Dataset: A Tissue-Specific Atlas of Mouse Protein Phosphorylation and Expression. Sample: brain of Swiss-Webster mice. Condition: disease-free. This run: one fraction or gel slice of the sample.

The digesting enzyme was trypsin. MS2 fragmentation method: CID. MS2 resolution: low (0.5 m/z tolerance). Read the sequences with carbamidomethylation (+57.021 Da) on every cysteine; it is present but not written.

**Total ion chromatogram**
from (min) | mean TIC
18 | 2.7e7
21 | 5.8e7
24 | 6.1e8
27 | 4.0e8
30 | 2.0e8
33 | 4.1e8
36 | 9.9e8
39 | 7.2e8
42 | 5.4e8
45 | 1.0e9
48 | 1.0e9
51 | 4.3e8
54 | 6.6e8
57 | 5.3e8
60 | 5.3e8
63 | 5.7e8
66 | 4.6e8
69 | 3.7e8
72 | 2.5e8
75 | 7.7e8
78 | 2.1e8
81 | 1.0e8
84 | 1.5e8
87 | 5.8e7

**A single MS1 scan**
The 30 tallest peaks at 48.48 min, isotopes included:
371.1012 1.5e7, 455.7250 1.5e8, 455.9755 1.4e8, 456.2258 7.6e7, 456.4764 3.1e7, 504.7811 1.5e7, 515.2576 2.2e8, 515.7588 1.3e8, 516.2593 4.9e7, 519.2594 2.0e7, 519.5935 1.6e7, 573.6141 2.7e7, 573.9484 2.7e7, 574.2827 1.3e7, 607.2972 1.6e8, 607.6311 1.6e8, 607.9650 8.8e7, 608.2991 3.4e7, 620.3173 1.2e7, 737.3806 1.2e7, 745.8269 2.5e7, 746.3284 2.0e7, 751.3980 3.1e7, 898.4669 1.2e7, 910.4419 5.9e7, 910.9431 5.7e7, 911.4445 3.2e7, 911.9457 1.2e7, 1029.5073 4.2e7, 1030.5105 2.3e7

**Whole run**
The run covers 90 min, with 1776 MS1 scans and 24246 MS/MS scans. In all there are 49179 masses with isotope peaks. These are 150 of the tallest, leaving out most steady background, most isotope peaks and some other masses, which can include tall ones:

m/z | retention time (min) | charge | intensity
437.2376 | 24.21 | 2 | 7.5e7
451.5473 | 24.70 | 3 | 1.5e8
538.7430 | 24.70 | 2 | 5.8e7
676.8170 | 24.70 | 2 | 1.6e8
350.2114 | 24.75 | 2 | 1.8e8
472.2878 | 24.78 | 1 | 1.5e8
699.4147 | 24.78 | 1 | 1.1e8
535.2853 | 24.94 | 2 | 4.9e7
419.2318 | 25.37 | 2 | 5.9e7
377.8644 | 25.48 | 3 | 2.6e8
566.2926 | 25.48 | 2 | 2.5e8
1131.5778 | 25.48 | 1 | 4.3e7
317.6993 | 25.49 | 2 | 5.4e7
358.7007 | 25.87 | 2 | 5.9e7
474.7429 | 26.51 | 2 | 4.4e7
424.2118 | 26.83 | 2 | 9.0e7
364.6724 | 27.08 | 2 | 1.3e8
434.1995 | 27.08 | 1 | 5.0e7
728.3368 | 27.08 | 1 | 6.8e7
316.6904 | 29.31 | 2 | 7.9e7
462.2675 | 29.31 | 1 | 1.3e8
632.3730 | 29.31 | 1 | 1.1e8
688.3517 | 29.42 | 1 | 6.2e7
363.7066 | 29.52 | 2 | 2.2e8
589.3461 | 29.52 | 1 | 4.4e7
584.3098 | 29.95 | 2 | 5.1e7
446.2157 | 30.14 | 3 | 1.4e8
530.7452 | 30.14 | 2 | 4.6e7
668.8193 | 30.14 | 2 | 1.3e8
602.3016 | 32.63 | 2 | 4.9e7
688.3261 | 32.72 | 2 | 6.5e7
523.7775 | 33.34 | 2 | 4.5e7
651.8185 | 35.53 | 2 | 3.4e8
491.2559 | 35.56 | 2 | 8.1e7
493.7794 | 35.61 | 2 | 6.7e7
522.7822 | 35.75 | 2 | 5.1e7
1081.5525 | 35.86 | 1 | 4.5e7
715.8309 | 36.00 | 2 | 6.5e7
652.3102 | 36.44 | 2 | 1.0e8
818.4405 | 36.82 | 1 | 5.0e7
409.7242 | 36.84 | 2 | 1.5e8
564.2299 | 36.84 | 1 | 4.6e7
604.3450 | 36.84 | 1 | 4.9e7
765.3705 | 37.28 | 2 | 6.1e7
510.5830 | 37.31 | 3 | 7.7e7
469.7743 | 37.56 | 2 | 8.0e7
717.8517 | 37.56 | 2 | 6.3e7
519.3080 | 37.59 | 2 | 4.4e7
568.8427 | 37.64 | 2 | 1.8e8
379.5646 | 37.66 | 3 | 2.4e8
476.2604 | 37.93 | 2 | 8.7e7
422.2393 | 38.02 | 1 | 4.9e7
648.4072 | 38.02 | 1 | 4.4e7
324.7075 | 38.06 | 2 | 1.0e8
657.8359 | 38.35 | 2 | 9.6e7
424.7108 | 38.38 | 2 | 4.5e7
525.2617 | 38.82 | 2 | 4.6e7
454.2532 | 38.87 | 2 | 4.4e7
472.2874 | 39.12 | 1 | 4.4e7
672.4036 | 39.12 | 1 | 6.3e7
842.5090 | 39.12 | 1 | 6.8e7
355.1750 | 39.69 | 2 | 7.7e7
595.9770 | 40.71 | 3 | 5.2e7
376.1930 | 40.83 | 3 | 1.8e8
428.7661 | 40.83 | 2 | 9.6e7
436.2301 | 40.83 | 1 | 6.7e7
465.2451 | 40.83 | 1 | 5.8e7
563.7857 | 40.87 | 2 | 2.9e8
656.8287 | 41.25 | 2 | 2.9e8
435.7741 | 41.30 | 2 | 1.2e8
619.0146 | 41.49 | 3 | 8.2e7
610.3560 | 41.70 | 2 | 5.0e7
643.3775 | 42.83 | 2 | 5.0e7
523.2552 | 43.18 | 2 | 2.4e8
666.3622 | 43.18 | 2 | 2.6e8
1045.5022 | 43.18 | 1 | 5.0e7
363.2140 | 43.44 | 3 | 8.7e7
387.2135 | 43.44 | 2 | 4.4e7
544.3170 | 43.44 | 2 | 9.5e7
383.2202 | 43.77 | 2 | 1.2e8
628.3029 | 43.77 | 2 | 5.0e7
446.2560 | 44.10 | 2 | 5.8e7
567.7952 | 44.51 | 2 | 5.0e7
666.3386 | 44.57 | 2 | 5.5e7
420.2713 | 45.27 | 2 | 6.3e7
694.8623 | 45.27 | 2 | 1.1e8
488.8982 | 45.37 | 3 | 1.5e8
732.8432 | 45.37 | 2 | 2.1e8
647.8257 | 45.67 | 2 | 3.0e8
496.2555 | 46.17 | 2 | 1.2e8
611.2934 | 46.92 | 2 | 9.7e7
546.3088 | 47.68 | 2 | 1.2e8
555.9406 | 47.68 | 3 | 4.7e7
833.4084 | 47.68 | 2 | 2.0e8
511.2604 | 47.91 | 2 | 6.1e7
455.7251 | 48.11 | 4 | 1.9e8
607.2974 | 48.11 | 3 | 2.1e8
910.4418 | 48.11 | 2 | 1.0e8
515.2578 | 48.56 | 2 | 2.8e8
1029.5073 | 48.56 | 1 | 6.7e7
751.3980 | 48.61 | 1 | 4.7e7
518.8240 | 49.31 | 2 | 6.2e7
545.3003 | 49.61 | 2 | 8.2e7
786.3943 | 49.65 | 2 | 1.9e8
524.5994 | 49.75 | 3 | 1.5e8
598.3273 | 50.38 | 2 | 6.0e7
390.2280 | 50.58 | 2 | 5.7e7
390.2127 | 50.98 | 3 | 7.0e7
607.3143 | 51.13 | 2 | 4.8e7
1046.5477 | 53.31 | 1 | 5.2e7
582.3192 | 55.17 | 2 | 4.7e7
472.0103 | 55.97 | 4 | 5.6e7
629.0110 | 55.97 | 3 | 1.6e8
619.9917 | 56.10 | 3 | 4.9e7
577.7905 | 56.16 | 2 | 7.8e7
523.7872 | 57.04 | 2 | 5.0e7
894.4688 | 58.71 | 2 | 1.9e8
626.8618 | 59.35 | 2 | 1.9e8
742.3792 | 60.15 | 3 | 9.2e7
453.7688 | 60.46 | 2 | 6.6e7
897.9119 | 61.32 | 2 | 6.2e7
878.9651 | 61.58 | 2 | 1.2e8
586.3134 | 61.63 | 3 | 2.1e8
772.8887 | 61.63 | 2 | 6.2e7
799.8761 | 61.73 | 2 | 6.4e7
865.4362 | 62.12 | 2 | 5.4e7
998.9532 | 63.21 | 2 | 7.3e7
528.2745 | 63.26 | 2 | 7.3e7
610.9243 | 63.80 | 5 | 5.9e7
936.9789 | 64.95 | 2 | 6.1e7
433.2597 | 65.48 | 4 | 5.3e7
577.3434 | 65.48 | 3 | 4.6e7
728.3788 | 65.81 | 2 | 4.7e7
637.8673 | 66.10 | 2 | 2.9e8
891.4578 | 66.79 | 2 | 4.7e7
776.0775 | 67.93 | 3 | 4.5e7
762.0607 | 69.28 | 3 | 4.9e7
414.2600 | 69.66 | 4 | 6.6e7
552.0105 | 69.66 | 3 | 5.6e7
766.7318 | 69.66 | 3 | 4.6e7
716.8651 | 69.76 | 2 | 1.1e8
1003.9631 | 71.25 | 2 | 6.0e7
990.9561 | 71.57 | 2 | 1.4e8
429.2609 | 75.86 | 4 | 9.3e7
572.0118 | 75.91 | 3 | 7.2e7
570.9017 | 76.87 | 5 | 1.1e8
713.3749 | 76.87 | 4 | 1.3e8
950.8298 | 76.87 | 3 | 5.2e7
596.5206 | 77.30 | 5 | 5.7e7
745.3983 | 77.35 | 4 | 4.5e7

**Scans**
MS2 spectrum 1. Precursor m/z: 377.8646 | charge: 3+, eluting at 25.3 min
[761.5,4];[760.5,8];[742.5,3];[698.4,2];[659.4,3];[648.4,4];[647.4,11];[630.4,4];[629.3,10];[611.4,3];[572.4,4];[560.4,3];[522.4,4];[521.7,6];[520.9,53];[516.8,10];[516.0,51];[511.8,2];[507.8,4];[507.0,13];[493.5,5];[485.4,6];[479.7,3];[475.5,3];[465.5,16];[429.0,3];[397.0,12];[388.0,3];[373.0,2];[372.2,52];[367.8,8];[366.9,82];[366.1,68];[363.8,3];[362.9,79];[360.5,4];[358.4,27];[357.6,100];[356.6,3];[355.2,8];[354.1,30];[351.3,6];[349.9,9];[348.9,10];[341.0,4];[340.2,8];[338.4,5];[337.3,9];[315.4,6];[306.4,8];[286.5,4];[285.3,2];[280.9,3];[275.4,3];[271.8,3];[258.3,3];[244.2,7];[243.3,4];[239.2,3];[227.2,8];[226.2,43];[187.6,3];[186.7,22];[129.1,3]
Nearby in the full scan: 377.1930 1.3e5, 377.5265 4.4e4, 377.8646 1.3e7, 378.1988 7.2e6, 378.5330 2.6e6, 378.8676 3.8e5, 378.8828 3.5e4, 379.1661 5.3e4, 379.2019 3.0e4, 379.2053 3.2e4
Ions assigned:
ion	m/z
y3	372.2
y9++	516.0
y3-H2O	354.1
y3++	186.7
y8++	465.5
y9-H2O++	507.0
y7++	397.0
b6	647.4
y6	629.3
y6-H2O++	306.4
b3	340.2
b7	760.5
y4	485.4
y6 M+1	630.4
b7 M+1	761.5
y5	572.4
b6 M+1	648.4
b5	560.4
y3 M+1	373.0
Match: TTHYGSLPQK, very strong, 99%
Protein: Isoform 4 of Myelin basic protein (Mbp, P04370-4) (or a close relative)

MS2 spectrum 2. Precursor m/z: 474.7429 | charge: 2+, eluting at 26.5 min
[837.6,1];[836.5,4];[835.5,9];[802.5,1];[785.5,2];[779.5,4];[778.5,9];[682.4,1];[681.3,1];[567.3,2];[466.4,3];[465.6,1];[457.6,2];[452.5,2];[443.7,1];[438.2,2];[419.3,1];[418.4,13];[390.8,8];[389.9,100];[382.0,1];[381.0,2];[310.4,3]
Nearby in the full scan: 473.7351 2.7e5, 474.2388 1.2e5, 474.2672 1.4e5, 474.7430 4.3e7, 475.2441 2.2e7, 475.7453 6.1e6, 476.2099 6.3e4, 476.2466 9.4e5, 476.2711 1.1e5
Ions assigned:
ion	m/z
y6++	389.9
y7++	418.4
y6	778.5
y7	835.5
y7 M+1	836.5
y6 M+1	779.5
y2	310.4
y4	567.3
Match: LGPNEQYK, very strong, 99%
Protein: Cytochrome c oxidase subunit NDUFA4 (Ndufa4, Q62425)

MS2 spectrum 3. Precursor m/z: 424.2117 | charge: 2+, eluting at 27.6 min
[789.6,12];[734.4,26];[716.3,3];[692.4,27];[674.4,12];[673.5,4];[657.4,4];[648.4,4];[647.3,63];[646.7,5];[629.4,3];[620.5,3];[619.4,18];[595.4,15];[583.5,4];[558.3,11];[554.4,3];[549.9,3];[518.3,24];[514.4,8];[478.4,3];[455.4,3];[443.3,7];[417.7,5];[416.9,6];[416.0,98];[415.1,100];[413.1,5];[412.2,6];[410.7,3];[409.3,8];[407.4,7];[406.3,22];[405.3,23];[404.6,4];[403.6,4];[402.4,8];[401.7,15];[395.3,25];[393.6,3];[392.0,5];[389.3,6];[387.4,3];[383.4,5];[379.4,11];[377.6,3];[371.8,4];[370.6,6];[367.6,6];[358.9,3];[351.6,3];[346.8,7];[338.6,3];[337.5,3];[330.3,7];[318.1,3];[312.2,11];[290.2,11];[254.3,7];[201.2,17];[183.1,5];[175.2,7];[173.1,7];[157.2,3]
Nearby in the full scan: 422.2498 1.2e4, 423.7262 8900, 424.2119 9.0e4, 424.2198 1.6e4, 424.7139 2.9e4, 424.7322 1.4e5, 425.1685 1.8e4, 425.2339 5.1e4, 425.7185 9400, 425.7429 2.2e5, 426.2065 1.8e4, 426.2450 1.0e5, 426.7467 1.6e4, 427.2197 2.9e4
Ions assigned:
ion	m/z
precursor-H2O++	415.1
y5	647.3
y6	734.4
y4	518.3
y3	405.3
b2	201.2
b5	558.3
b3-H2O	312.2
y2	290.2
y1	175.2
a2	173.1
b4	443.3
b3	330.3
b2-H2O	183.1
b6	673.5
y5 M+1	648.4
y1-H2O	157.2
y6-H2O	716.3
y5-H2O	629.4
Match: LSELDDR, very strong, 99%
Protein: Vesicle-associated membrane protein 2 (Vamp2, P63044) (or a close relative)

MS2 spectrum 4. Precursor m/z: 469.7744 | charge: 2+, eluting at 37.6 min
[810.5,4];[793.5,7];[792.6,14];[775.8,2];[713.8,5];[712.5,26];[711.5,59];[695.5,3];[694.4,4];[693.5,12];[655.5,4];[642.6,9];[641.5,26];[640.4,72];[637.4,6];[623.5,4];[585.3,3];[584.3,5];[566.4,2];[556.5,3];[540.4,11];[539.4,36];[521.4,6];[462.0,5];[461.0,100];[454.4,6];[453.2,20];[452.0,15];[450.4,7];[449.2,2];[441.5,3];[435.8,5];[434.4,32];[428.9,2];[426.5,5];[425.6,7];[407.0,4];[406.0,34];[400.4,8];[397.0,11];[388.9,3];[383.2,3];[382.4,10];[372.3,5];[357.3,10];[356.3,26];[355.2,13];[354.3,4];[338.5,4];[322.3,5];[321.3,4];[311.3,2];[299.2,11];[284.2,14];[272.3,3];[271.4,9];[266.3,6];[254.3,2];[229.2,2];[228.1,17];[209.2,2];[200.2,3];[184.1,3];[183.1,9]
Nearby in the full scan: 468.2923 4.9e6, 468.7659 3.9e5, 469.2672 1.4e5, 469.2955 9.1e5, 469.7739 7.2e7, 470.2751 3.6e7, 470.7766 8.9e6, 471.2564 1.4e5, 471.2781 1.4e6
Ions assigned:
ion	m/z
precursor-H2O++	461.0
y6	640.4
y7	711.5
y5	539.4
y8++	406.0
y9++	434.4
y6 M+1	641.5
y7 M+1	712.5
y7++	356.3
b6-H2O	453.2
b3	228.1
y2	284.2
b9 or y8-H2O	792.6
y3	355.2
y7-H2O	693.5
b9++ or y8-H2O++	397.0
b4	299.2
y5 M+1	540.4
b5	400.4
y4-H2O	450.4
b8-H2O	637.4
y5-H2O	521.4
y2-H2O	266.3
b6-H2O M+1	454.4
b7	584.3
a5	372.3
y8	810.5
b8	655.5
a3	200.2
b7-H2O	566.4
Match: AGVATALAHK, very strong, 99%
Protein: Hemoglobin subunit beta-1 (Hbb-b1, P02088) (or a close relative)

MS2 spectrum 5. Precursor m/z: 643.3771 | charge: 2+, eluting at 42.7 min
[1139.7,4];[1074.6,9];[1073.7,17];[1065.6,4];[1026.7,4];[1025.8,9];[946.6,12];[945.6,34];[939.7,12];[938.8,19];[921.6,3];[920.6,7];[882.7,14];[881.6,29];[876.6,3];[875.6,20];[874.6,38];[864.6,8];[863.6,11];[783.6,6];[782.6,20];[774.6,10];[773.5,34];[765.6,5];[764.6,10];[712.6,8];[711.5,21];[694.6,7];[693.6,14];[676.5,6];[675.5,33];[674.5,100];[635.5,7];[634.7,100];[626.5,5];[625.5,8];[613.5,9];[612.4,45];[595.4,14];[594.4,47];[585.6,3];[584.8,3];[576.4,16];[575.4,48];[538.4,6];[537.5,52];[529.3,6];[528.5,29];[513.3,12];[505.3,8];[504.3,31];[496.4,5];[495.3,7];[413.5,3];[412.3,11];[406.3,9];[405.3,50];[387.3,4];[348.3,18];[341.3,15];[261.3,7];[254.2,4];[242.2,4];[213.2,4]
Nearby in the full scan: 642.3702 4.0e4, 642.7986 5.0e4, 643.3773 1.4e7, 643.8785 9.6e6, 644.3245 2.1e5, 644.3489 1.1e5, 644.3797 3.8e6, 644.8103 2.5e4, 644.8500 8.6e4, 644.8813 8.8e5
Ions assigned:
ion	m/z
precursor-H2O++	634.7
y8	674.5
y12++	537.5
y5	405.3
y7	575.4
b6	612.4
y10	874.6
y9	773.5
y11	945.6
y8 M+1	675.5
y6	504.3
b9	881.6
y12-H2O++	528.5
b7	711.5
b8	782.6
y10 M+1	875.6
b10	938.8
y4	348.3
y12	1073.7
y7 M+1	576.4
b3	341.3
b9 M+1	882.7
b7-H2O	693.6
b10 M+1	939.7
y11 M+1	946.6
b5	513.3
b4	412.3
b9-H2O	863.6
y9 M+1	774.6
b8-H2O	764.6
b11	1025.8
y5 M+1	406.3
y12 M+1	1074.6
b6 M+1	613.5
y6 M+1	505.3
b7 M+1	712.6
b5-H2O	495.3
y3	261.3
b10-H2O	920.6
b8 M+1	783.6
b13	1139.7
b11 M+1	1026.7
b2	213.2
Match: VLQATVVAVGSGGK, very strong, 99%
Protein: 10 kDa heat shock protein, mitochondrial (Hspe1, Q64433)

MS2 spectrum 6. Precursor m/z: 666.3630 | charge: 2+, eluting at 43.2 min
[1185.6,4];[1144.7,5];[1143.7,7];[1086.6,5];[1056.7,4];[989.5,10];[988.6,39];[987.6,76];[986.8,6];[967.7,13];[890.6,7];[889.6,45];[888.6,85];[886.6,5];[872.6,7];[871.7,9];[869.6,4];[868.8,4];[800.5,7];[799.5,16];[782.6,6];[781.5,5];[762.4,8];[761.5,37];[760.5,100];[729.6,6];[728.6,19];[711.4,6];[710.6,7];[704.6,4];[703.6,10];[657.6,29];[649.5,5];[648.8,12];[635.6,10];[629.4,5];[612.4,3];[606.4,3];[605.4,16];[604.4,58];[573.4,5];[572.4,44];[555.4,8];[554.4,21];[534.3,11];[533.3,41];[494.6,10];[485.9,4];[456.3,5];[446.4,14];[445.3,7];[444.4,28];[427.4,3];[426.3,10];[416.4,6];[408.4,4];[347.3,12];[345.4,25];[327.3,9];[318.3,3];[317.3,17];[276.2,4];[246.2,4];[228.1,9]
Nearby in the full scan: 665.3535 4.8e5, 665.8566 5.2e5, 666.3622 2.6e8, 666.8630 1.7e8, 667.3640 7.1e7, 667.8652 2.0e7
Ions assigned:
ion	m/z
y8	760.5
y9	888.6
y10	987.6
y6	604.4
y9 M+1	889.6
b6	572.4
y5	533.3
y10 M+1	988.6
y8 M+1	761.5
precursor-H2O++	657.6
b5	444.4
b4	345.4
b6-H2O	554.4
b8	728.6
a4	317.3
y6 M+1	605.4
b9	799.5
y4	446.4
b11-H2O	967.7
y3	347.3
y5 M+1	534.3
b5-H2O	426.3
y10++	494.6
y7	703.6
b4-H2O	327.3
b3-H2O	228.1
b8-H2O	710.6
b9 M+1	800.5
b5 M+1	445.3
y12	1143.7
b8 M+1	729.6
b9-NH3	782.6
a5	416.4
b7	629.4
b9-H2O	781.5
y12 M+1	1144.7
y11	1086.6
b10	886.6
b6 M+1	573.4
b13	1185.6
y2	276.2
y7 M+1	704.6
b12	1056.7
b3	246.2
b7-NH3	612.4
b5-H2O M+1	427.4
Match: TSGVVQGVASVAEK, very strong, 99%
Protein: Beta-synuclein (Sncb, Q91ZZ3)

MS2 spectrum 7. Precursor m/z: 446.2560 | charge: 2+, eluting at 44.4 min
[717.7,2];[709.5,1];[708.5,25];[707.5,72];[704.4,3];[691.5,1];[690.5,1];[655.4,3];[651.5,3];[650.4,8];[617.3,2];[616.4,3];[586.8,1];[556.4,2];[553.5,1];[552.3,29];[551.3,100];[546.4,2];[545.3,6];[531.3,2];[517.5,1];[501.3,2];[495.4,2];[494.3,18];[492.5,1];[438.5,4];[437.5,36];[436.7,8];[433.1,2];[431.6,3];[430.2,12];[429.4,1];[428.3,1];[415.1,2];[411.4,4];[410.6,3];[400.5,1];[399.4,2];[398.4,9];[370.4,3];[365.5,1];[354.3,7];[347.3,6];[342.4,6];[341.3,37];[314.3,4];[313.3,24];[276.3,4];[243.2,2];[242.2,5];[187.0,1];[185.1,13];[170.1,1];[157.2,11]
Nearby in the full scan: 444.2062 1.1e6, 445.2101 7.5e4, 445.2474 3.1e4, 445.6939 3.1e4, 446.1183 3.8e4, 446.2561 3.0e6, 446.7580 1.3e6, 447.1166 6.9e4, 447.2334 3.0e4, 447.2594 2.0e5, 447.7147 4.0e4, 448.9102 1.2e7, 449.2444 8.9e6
Ions assigned:
ion	m/z
y5	551.3
y7	707.5
b4	341.3
precursor-H2O++	437.5
y5 M+1	552.3
y7 M+1	708.5
a4	313.3
y4	494.3
b2	185.1
a2 or y1-H2O	157.2
b5	398.4
y6	650.4
y7++	354.3
y3	347.3
b6	545.3
b3	242.2
y2	276.3
b7	616.4
y6 M+1	651.5
b5 M+1	399.4
y4 M+1	495.4
b6 M+1	546.4
b7 M+1	617.3
Match: ALGVGFATR, very strong, 99%
Protein: Fatty acid-binding protein, brain (Fabp7, P51880)

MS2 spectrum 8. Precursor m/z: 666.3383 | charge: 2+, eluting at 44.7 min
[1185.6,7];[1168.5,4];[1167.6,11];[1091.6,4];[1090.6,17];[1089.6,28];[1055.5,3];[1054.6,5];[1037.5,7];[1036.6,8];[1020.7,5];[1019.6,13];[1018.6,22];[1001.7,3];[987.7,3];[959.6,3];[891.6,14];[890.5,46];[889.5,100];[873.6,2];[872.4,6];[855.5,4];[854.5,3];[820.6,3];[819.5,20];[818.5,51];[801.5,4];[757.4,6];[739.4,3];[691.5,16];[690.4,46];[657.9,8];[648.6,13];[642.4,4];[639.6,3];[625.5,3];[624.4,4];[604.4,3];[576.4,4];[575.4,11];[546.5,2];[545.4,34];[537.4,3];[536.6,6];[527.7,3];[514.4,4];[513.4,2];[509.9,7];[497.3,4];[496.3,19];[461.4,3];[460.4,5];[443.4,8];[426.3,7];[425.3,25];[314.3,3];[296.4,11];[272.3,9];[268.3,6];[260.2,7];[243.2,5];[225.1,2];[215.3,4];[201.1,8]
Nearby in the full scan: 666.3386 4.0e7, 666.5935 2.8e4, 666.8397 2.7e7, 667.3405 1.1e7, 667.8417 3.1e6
Ions assigned:
ion	m/z
y8	889.5
y7	818.5
y6	690.4
y8 M+1	890.5
y10++	545.4
y10	1089.6
b4-H2O	425.3
y9	1018.6
y7 M+1	819.5
b5-H2O	496.3
y10 M+1	1090.6
y6 M+1	691.5
y9 M+1	1019.6
y5	575.4
b11-H2O	1167.6
b4 or y4-NH3	443.4
y9++	509.9
y2	260.2
b4-H2O M+1	426.3
b8	872.4
b7	757.4
y4	460.4
b10-H2O	1054.6
b5	514.4
b6-H2O	624.4
y7-NH3	801.5
a2	215.3
b6	642.4
y5 M+1	576.4
b3	314.3
b8-H2O	854.5
b7-H2O	739.4
Match: ELAEAQDDSILK, very strong, 99%
Protein: ATP synthase F(0) complex subunit e, mitochondrial (Atp5me, Q06185)

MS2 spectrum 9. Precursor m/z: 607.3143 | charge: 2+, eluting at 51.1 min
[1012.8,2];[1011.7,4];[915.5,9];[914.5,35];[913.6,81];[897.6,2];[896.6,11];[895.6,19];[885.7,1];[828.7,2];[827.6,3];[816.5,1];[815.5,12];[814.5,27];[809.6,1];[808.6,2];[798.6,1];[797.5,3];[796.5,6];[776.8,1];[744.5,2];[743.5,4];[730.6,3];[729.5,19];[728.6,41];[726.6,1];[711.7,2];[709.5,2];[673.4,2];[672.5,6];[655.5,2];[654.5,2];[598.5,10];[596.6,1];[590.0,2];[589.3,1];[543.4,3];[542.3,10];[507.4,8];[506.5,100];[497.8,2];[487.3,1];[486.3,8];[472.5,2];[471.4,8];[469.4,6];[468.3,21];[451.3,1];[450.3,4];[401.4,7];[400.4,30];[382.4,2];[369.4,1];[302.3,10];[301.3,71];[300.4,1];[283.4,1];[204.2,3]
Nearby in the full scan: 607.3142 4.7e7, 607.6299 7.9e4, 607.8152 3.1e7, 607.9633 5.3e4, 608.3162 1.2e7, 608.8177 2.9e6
Ions assigned:
ion	m/z
y10++	506.5
b9	913.6
y3	301.3
y7	728.6
y4	400.4
b8	814.5
b5-H2O	468.3
y7 M+1	729.5
b9-H2O	895.6
b8 M+1	815.5
precursor-H2O++	598.5
y6	542.3
b5	486.3
y5	471.4
y4 M+1	401.4
b6	672.5
b8-H2O	796.5
y10	1011.7
b7	743.5
b8-H2O M+1	797.5
y6 M+1	543.4
y2	204.2
y8	827.6
b6 M+1	673.4
b6-H2O	654.5
y10 M+1	1012.8
y5 M+1	472.5
b5 M+1	487.3
Match: DSPSVWAAVPGK, very strong, 99%
Protein: Profilin-1 (Pfn1, P62962)

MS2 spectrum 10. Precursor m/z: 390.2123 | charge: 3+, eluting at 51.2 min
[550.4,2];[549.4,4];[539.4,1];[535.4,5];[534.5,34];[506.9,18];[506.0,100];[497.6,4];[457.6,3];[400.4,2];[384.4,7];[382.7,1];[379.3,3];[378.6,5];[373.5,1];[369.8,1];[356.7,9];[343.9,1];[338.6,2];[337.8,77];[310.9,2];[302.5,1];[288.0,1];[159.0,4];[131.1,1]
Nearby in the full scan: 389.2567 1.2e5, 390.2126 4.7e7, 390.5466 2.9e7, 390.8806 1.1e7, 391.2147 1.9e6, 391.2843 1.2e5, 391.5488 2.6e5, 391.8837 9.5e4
Ions assigned:
ion	m/z
y9++	506.0
y9+++	337.8
y10++	534.5
y10+++	356.7
precursor-H2O+++	384.4
b2	159.0
y5	549.4
y8++	457.6
y7++	400.4
Match: TGPNLHGLFGR, very strong, 99%
Protein: Cytochrome c, somatic (Cycs, P62897)

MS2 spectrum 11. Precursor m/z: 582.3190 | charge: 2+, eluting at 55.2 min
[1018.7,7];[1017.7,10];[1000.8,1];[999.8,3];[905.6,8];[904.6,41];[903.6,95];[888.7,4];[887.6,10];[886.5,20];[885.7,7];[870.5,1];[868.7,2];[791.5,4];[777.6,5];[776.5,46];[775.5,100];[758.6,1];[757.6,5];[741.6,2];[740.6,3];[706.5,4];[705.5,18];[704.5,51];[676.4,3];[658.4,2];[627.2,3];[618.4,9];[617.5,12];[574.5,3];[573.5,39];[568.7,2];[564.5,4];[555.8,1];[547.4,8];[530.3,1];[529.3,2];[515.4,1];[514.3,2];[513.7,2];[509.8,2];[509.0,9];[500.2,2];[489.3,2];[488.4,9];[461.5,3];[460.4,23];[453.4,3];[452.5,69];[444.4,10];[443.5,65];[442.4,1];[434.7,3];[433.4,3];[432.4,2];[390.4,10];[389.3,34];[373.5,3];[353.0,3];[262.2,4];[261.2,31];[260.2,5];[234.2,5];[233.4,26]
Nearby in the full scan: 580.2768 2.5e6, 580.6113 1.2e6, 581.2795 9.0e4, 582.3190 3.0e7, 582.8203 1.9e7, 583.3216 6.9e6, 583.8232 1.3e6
Ions assigned:
ion	m/z
y7	775.5
y8	903.6
y8++	452.5
y6	704.5
y7 M+1	776.5
precursor-H2O++	573.5
b3	389.3
b2	261.2
a2	233.4
b4	460.4
b8-H2O or y8-NH3	886.5
y6 M+1	705.5
y5	617.5
b9	1017.7
b3 M+1	390.4
y4	488.4
y9++	509.0
b5	547.4
b9 M+1	1018.7
y8-H2O	885.7
y2	260.2
y7-H2O	757.6
b7	791.5
y3	373.5
b6	676.4
b4 M+1	461.5
y6++	353.0
b6-H2O	658.4
a4	432.4
y4 M+1	489.3
y7-H2O M+1	758.6
Match: FLQASEDLLK, very strong, 99%
Protein: Nucleoside diphosphate kinase A (Nme1, P15532)

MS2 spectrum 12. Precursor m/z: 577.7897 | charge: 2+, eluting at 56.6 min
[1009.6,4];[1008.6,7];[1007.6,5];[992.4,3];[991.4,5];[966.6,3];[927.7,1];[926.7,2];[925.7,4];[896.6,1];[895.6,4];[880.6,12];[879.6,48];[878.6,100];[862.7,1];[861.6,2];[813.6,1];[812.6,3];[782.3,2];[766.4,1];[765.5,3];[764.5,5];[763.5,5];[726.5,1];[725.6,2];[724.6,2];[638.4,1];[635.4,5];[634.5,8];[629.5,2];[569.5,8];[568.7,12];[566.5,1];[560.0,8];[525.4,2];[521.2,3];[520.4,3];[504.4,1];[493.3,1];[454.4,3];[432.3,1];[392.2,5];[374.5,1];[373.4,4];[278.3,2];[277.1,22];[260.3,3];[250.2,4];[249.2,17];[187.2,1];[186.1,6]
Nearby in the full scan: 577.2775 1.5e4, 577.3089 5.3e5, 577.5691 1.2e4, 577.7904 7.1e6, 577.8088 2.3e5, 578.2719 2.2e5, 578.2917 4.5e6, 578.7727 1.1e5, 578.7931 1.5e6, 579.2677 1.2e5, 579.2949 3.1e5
Ions assigned:
ion	m/z
y7	878.6
y7 M+1	879.6
b2	277.1
a2	249.2
precursor-H2O++	568.7
y5	634.5
b8	1008.6
y8	1007.6
y6	763.5
b5	635.4
b3	392.2
y3	373.4
b8 M+1	1009.6
b7	895.6
b4	521.2
y4	520.4
y2	260.3
b6	782.3
b7 M+1	896.6
y3 M+1	374.5
Match: FEDENFILK, very strong, 99%
Protein: Peptidyl-prolyl cis-trans isomerase A (Ppia, P17742)

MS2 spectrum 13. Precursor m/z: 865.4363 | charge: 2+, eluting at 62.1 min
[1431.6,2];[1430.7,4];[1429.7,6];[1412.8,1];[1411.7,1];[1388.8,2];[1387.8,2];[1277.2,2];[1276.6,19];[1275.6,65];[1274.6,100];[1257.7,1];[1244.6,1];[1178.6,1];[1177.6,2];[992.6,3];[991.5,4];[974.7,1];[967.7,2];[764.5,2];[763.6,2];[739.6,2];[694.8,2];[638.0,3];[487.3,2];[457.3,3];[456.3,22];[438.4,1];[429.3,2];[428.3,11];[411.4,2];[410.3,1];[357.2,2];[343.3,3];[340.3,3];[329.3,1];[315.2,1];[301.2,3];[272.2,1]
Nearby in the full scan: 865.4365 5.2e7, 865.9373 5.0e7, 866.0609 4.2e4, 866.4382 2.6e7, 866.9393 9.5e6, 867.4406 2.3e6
Ions assigned:
ion	m/z
y12	1274.6
y12 M+1	1275.6
b5	456.3
a5	428.3
b14	1429.7
y9	991.5
b14 M+1	1430.7
b5 M+1	457.3
y3	301.2
b4	343.3
y12++	638.0
y9 M+1	992.6
y11	1177.6
b8	739.6
y7	763.6
b10	967.7
y5	487.3
y11 M+1	1178.6
b3	272.2
b14-H2O	1411.7
b14-H2O M+1	1412.8
Match: VGDAIPSVEVFEGEPGK, very strong, 99%
Protein: Peroxiredoxin-5, mitochondrial (Prdx5, P99029)

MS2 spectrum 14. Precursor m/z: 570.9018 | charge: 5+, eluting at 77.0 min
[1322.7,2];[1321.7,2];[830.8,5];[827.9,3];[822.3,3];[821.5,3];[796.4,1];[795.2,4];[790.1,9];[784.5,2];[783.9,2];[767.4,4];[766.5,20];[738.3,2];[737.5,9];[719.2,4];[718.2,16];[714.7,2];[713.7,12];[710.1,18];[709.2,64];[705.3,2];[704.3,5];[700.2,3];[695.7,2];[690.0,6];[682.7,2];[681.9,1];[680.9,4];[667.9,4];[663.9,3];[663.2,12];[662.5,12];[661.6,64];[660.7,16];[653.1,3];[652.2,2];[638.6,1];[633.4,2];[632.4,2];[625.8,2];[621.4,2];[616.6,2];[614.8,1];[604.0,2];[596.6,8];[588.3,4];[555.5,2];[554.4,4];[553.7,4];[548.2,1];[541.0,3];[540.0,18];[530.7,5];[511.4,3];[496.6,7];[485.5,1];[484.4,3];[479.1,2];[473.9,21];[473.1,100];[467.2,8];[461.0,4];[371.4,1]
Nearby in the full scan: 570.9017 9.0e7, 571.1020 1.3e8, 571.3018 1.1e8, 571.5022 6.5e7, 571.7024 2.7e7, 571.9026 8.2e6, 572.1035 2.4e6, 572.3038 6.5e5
Ions assigned:
ion	m/z
y14+++	473.1
y14++	709.2
b14++	661.6
b16++ or b9-H2O	766.5
y10++	540.0
y13++	660.7
b15++	718.2
y21+++	713.7
y22+++	737.5
y24+++	790.1
y11++	596.6
y8++	461.0
b17++	795.2
y5-NH3	588.3
b5	484.4
b9	784.5
b14 M+1	1322.7
b14	1321.7
Match: IADALASAAGHLDDLPGALSALSDLHAHK, very strong, 99%
Protein: a variant or close relative of Hemoglobin subunit alpha (Hba, P01942)

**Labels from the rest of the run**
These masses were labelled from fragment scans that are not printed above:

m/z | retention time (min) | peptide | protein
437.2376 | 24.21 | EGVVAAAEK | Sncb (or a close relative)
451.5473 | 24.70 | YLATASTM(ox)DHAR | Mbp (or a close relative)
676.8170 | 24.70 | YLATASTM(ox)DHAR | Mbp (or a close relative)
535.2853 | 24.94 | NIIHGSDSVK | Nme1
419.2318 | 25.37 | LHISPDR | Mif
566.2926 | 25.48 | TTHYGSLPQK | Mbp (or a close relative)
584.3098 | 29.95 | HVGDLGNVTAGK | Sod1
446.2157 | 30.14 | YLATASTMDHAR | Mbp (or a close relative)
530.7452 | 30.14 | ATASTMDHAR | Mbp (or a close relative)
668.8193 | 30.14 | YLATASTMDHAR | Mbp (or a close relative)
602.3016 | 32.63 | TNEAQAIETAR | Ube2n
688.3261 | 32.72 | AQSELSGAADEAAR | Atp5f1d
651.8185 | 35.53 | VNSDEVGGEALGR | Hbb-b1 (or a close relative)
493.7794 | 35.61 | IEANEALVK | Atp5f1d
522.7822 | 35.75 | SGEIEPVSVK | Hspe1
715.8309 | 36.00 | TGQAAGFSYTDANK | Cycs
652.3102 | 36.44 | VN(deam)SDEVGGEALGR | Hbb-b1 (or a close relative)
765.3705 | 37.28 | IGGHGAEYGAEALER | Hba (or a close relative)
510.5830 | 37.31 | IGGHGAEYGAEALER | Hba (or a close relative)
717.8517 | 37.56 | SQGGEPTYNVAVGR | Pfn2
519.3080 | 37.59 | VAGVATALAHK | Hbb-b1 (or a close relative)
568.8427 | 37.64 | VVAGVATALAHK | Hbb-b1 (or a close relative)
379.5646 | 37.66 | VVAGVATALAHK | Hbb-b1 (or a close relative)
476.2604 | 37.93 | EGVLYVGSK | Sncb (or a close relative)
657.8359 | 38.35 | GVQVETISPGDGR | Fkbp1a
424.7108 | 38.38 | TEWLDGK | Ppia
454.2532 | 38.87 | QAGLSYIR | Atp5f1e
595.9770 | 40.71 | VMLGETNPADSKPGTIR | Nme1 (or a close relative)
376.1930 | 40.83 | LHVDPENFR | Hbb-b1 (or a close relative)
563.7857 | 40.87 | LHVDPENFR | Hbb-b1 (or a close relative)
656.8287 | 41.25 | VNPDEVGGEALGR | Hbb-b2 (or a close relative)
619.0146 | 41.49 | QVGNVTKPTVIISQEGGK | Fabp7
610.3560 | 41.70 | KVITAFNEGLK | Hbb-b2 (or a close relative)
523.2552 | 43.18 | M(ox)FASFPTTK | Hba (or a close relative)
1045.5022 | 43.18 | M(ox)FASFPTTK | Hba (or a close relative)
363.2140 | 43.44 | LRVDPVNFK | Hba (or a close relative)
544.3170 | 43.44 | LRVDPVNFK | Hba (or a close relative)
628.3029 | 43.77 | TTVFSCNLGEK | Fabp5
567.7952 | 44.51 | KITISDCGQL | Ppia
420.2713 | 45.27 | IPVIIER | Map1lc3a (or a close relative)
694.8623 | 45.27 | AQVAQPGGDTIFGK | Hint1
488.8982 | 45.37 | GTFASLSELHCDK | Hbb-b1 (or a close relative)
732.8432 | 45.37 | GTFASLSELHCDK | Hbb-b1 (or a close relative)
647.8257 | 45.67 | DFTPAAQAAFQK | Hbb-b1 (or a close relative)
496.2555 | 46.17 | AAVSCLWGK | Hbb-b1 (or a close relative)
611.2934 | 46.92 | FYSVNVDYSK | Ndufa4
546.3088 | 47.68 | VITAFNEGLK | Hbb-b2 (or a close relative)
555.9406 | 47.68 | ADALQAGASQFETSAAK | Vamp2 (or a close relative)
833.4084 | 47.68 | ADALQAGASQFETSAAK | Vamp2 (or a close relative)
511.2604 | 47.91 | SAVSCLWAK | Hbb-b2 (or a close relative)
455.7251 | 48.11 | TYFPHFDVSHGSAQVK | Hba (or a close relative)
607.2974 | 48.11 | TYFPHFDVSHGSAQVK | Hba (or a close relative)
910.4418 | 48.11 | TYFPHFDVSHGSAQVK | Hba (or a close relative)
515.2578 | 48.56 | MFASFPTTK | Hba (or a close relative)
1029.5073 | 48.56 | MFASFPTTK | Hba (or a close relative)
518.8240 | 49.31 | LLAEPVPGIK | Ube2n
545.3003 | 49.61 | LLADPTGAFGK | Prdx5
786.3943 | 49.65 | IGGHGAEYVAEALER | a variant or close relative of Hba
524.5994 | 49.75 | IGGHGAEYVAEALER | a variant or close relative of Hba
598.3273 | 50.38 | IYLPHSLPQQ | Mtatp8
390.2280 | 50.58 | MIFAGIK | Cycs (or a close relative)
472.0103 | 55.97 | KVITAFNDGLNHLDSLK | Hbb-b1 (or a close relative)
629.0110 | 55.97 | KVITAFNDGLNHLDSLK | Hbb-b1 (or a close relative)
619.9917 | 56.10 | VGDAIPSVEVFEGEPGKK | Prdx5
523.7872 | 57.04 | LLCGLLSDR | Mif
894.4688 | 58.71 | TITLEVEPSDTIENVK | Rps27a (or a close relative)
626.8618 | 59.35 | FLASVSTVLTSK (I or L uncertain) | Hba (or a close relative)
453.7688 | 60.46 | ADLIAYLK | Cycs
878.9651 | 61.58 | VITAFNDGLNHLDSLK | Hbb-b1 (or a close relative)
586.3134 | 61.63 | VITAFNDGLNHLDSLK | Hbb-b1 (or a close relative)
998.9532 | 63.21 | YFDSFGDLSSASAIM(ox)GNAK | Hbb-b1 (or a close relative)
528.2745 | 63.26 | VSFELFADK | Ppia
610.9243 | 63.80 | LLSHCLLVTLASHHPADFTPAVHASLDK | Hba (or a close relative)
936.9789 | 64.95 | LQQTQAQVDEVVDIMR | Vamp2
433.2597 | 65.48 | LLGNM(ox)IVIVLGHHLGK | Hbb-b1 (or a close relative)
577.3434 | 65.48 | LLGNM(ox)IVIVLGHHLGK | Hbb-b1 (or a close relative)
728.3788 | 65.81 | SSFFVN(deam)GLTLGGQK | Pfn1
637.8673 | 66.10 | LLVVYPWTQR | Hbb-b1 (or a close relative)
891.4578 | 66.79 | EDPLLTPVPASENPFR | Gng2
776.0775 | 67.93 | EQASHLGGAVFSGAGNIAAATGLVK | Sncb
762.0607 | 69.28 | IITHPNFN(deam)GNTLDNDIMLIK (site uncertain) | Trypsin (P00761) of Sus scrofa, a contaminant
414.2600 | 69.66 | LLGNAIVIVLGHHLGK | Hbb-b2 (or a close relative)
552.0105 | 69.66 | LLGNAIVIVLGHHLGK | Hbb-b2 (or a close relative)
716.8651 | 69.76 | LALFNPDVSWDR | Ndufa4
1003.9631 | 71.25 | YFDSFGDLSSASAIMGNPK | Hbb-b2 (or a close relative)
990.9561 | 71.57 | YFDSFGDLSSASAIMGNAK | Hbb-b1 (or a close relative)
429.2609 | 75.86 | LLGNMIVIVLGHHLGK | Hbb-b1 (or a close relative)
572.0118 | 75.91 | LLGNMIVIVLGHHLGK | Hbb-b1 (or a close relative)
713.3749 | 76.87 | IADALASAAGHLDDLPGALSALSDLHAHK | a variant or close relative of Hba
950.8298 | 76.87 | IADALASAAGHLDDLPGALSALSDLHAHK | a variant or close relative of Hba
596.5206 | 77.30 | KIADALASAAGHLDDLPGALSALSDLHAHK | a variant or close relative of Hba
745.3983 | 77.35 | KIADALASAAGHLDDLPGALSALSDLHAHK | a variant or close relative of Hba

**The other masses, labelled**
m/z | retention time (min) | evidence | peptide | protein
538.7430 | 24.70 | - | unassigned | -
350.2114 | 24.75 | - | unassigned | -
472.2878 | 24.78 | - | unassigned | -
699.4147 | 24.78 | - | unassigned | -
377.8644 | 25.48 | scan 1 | TTHYGSLPQK | Mbp (or a close relative)
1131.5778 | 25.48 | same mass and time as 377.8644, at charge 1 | TTHYGSLPQK | Mbp (or a close relative)
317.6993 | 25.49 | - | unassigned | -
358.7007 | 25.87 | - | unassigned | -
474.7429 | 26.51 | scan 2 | LGPNEQYK | Ndufa4
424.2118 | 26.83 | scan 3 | LSELDDR | Vamp2 (or a close relative)
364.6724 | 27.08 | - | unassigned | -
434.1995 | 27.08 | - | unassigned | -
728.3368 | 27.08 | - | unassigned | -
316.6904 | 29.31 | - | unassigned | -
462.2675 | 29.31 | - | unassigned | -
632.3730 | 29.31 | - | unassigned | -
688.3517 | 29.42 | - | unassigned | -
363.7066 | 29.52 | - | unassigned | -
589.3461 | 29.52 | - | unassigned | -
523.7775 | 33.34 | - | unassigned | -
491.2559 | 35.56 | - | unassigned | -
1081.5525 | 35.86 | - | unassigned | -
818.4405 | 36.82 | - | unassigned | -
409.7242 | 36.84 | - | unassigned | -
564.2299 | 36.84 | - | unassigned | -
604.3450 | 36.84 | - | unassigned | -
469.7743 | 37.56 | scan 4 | AGVATALAHK | Hbb-b1 (or a close relative)
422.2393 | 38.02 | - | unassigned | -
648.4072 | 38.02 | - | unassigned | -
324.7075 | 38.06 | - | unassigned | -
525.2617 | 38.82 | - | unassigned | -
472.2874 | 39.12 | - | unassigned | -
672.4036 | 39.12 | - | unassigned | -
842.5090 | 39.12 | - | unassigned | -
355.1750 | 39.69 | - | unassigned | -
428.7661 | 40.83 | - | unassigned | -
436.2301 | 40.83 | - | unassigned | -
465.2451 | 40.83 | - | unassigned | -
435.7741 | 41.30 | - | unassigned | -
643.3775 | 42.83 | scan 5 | VLQATVVAVGSGGK | Hspe1
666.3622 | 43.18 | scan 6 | TSGVVQGVASVAEK | Sncb
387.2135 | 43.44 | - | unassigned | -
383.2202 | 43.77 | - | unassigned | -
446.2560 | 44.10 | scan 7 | ALGVGFATR | Fabp7
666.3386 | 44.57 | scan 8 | ELAEAQDDSILK | Atp5me
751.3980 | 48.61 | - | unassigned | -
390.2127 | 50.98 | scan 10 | TGPNLHGLFGR | Cycs
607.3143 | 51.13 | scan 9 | DSPSVWAAVPGK | Pfn1
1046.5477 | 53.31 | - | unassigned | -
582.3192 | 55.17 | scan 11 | FLQASEDLLK | Nme1
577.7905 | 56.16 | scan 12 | FEDENFILK | Ppia
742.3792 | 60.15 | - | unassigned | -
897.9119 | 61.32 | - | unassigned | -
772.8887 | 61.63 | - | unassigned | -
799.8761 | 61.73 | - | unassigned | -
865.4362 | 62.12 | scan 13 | VGDAIPSVEVFEGEPGK | Prdx5
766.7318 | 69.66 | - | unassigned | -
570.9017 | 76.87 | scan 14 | IADALASAAGHLDDLPGALSALSDLHAHK | a variant or close relative of Hba

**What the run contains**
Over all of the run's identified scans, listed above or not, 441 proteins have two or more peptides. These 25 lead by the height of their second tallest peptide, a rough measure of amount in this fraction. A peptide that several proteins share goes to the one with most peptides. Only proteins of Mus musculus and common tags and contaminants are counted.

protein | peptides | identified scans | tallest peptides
Hemoglobin subunit beta-1 (Hbb-b1, P02088) | 56 | 350 | 3.4e8 3.0e8 2.9e8
Hemoglobin subunit alpha (Hba, P01942) | 58 | 306 | 2.8e8 2.1e8 1.9e8
Isoform 4 of Myelin basic protein (Mbp, P04370-4) | 12 | 69 | 2.6e8 2.1e8 1.8e8
Ubiquitin-ribosomal protein eS31 fusion protein (Rps27a, P62983) | 12 | 84 | 2.3e8 1.9e8 1.2e8
Trypsin (P00761, Sus scrofa), a common contaminant | 16 | 69 | 2.9e8 1.3e8 1.2e8
Hemoglobin subunit beta-2 (Hbb-b2, P02089) | 14 | 67 | 2.9e8 1.2e8 6.6e7
Cytochrome c oxidase subunit NDUFA4 (Ndufa4, Q62425) | 9 | 31 | 1.1e8 9.7e7 4.4e7
Vesicle-associated membrane protein 2 (Vamp2, P63044) | 16 | 86 | 2.0e8 9.0e7 6.1e7
Beta-synuclein (Sncb, Q91ZZ3) | 14 | 66 | 2.6e8 8.7e7 7.5e7
Peptidyl-prolyl cis-trans isomerase A (Ppia, P17742) | 23 | 80 | 7.8e7 7.3e7 6.4e7
Cytochrome c, somatic (Cycs, P62897) | 13 | 60 | 7.0e7 6.6e7 6.5e7
ATP synthase F(1) complex subunit delta, mitochondrial (Atp5f1d, Q9D3D9) | 7 | 30 | 6.7e7 6.5e7 1.1e7
Fatty acid-binding protein, brain (Fabp7, P51880) | 9 | 72 | 8.2e7 5.8e7 3.5e7
Alpha-synuclein (Snca, O55042) | 7 | 62 | 1.0e8 5.5e7 4.0e7
Peroxiredoxin-5, mitochondrial (Prdx5, P99029) | 17 | 69 | 8.2e7 5.4e7 4.9e7
Nucleoside diphosphate kinase A (Nme1, P15532) | 25 | 85 | 5.3e7 5.2e7 4.9e7
10 kDa heat shock protein, mitochondrial (Hspe1, Q64433) | 8 | 22 | 7.7e7 5.1e7 5.0e7
Macrophage migration inhibitory factor (Mif, P34884) | 7 | 36 | 5.9e7 5.0e7 3.3e7
Ubiquitin-conjugating enzyme E2 N (Ube2n, P61089) | 13 | 30 | 6.2e7 4.9e7 2.4e7
Profilin-1 (Pfn1, P62962) | 14 | 69 | 4.8e7 4.7e7 4.6e7
Profilin-2 (Pfn2, Q9JJV2) | 10 | 57 | 6.3e7 4.0e7 2.1e7
Fatty acid-binding protein 5 (Fabp5, Q05816) | 12 | 71 | 5.0e7 3.8e7 2.2e7
Superoxide dismutase [Cu-Zn] (Sod1, P08228) | 8 | 16 | 5.1e7 3.6e7 1.6e7
Guanine nucleotide-binding protein G(I)/G(S)/G(O) subunit gamma-2 (Gng2, P63213) | 11 | 31 | 4.7e7 3.5e7 2.6e7
Fatty acid-binding protein, heart (Fabp3, P11404) | 12 | 41 | 4.1e7 3.3e7 2.8e7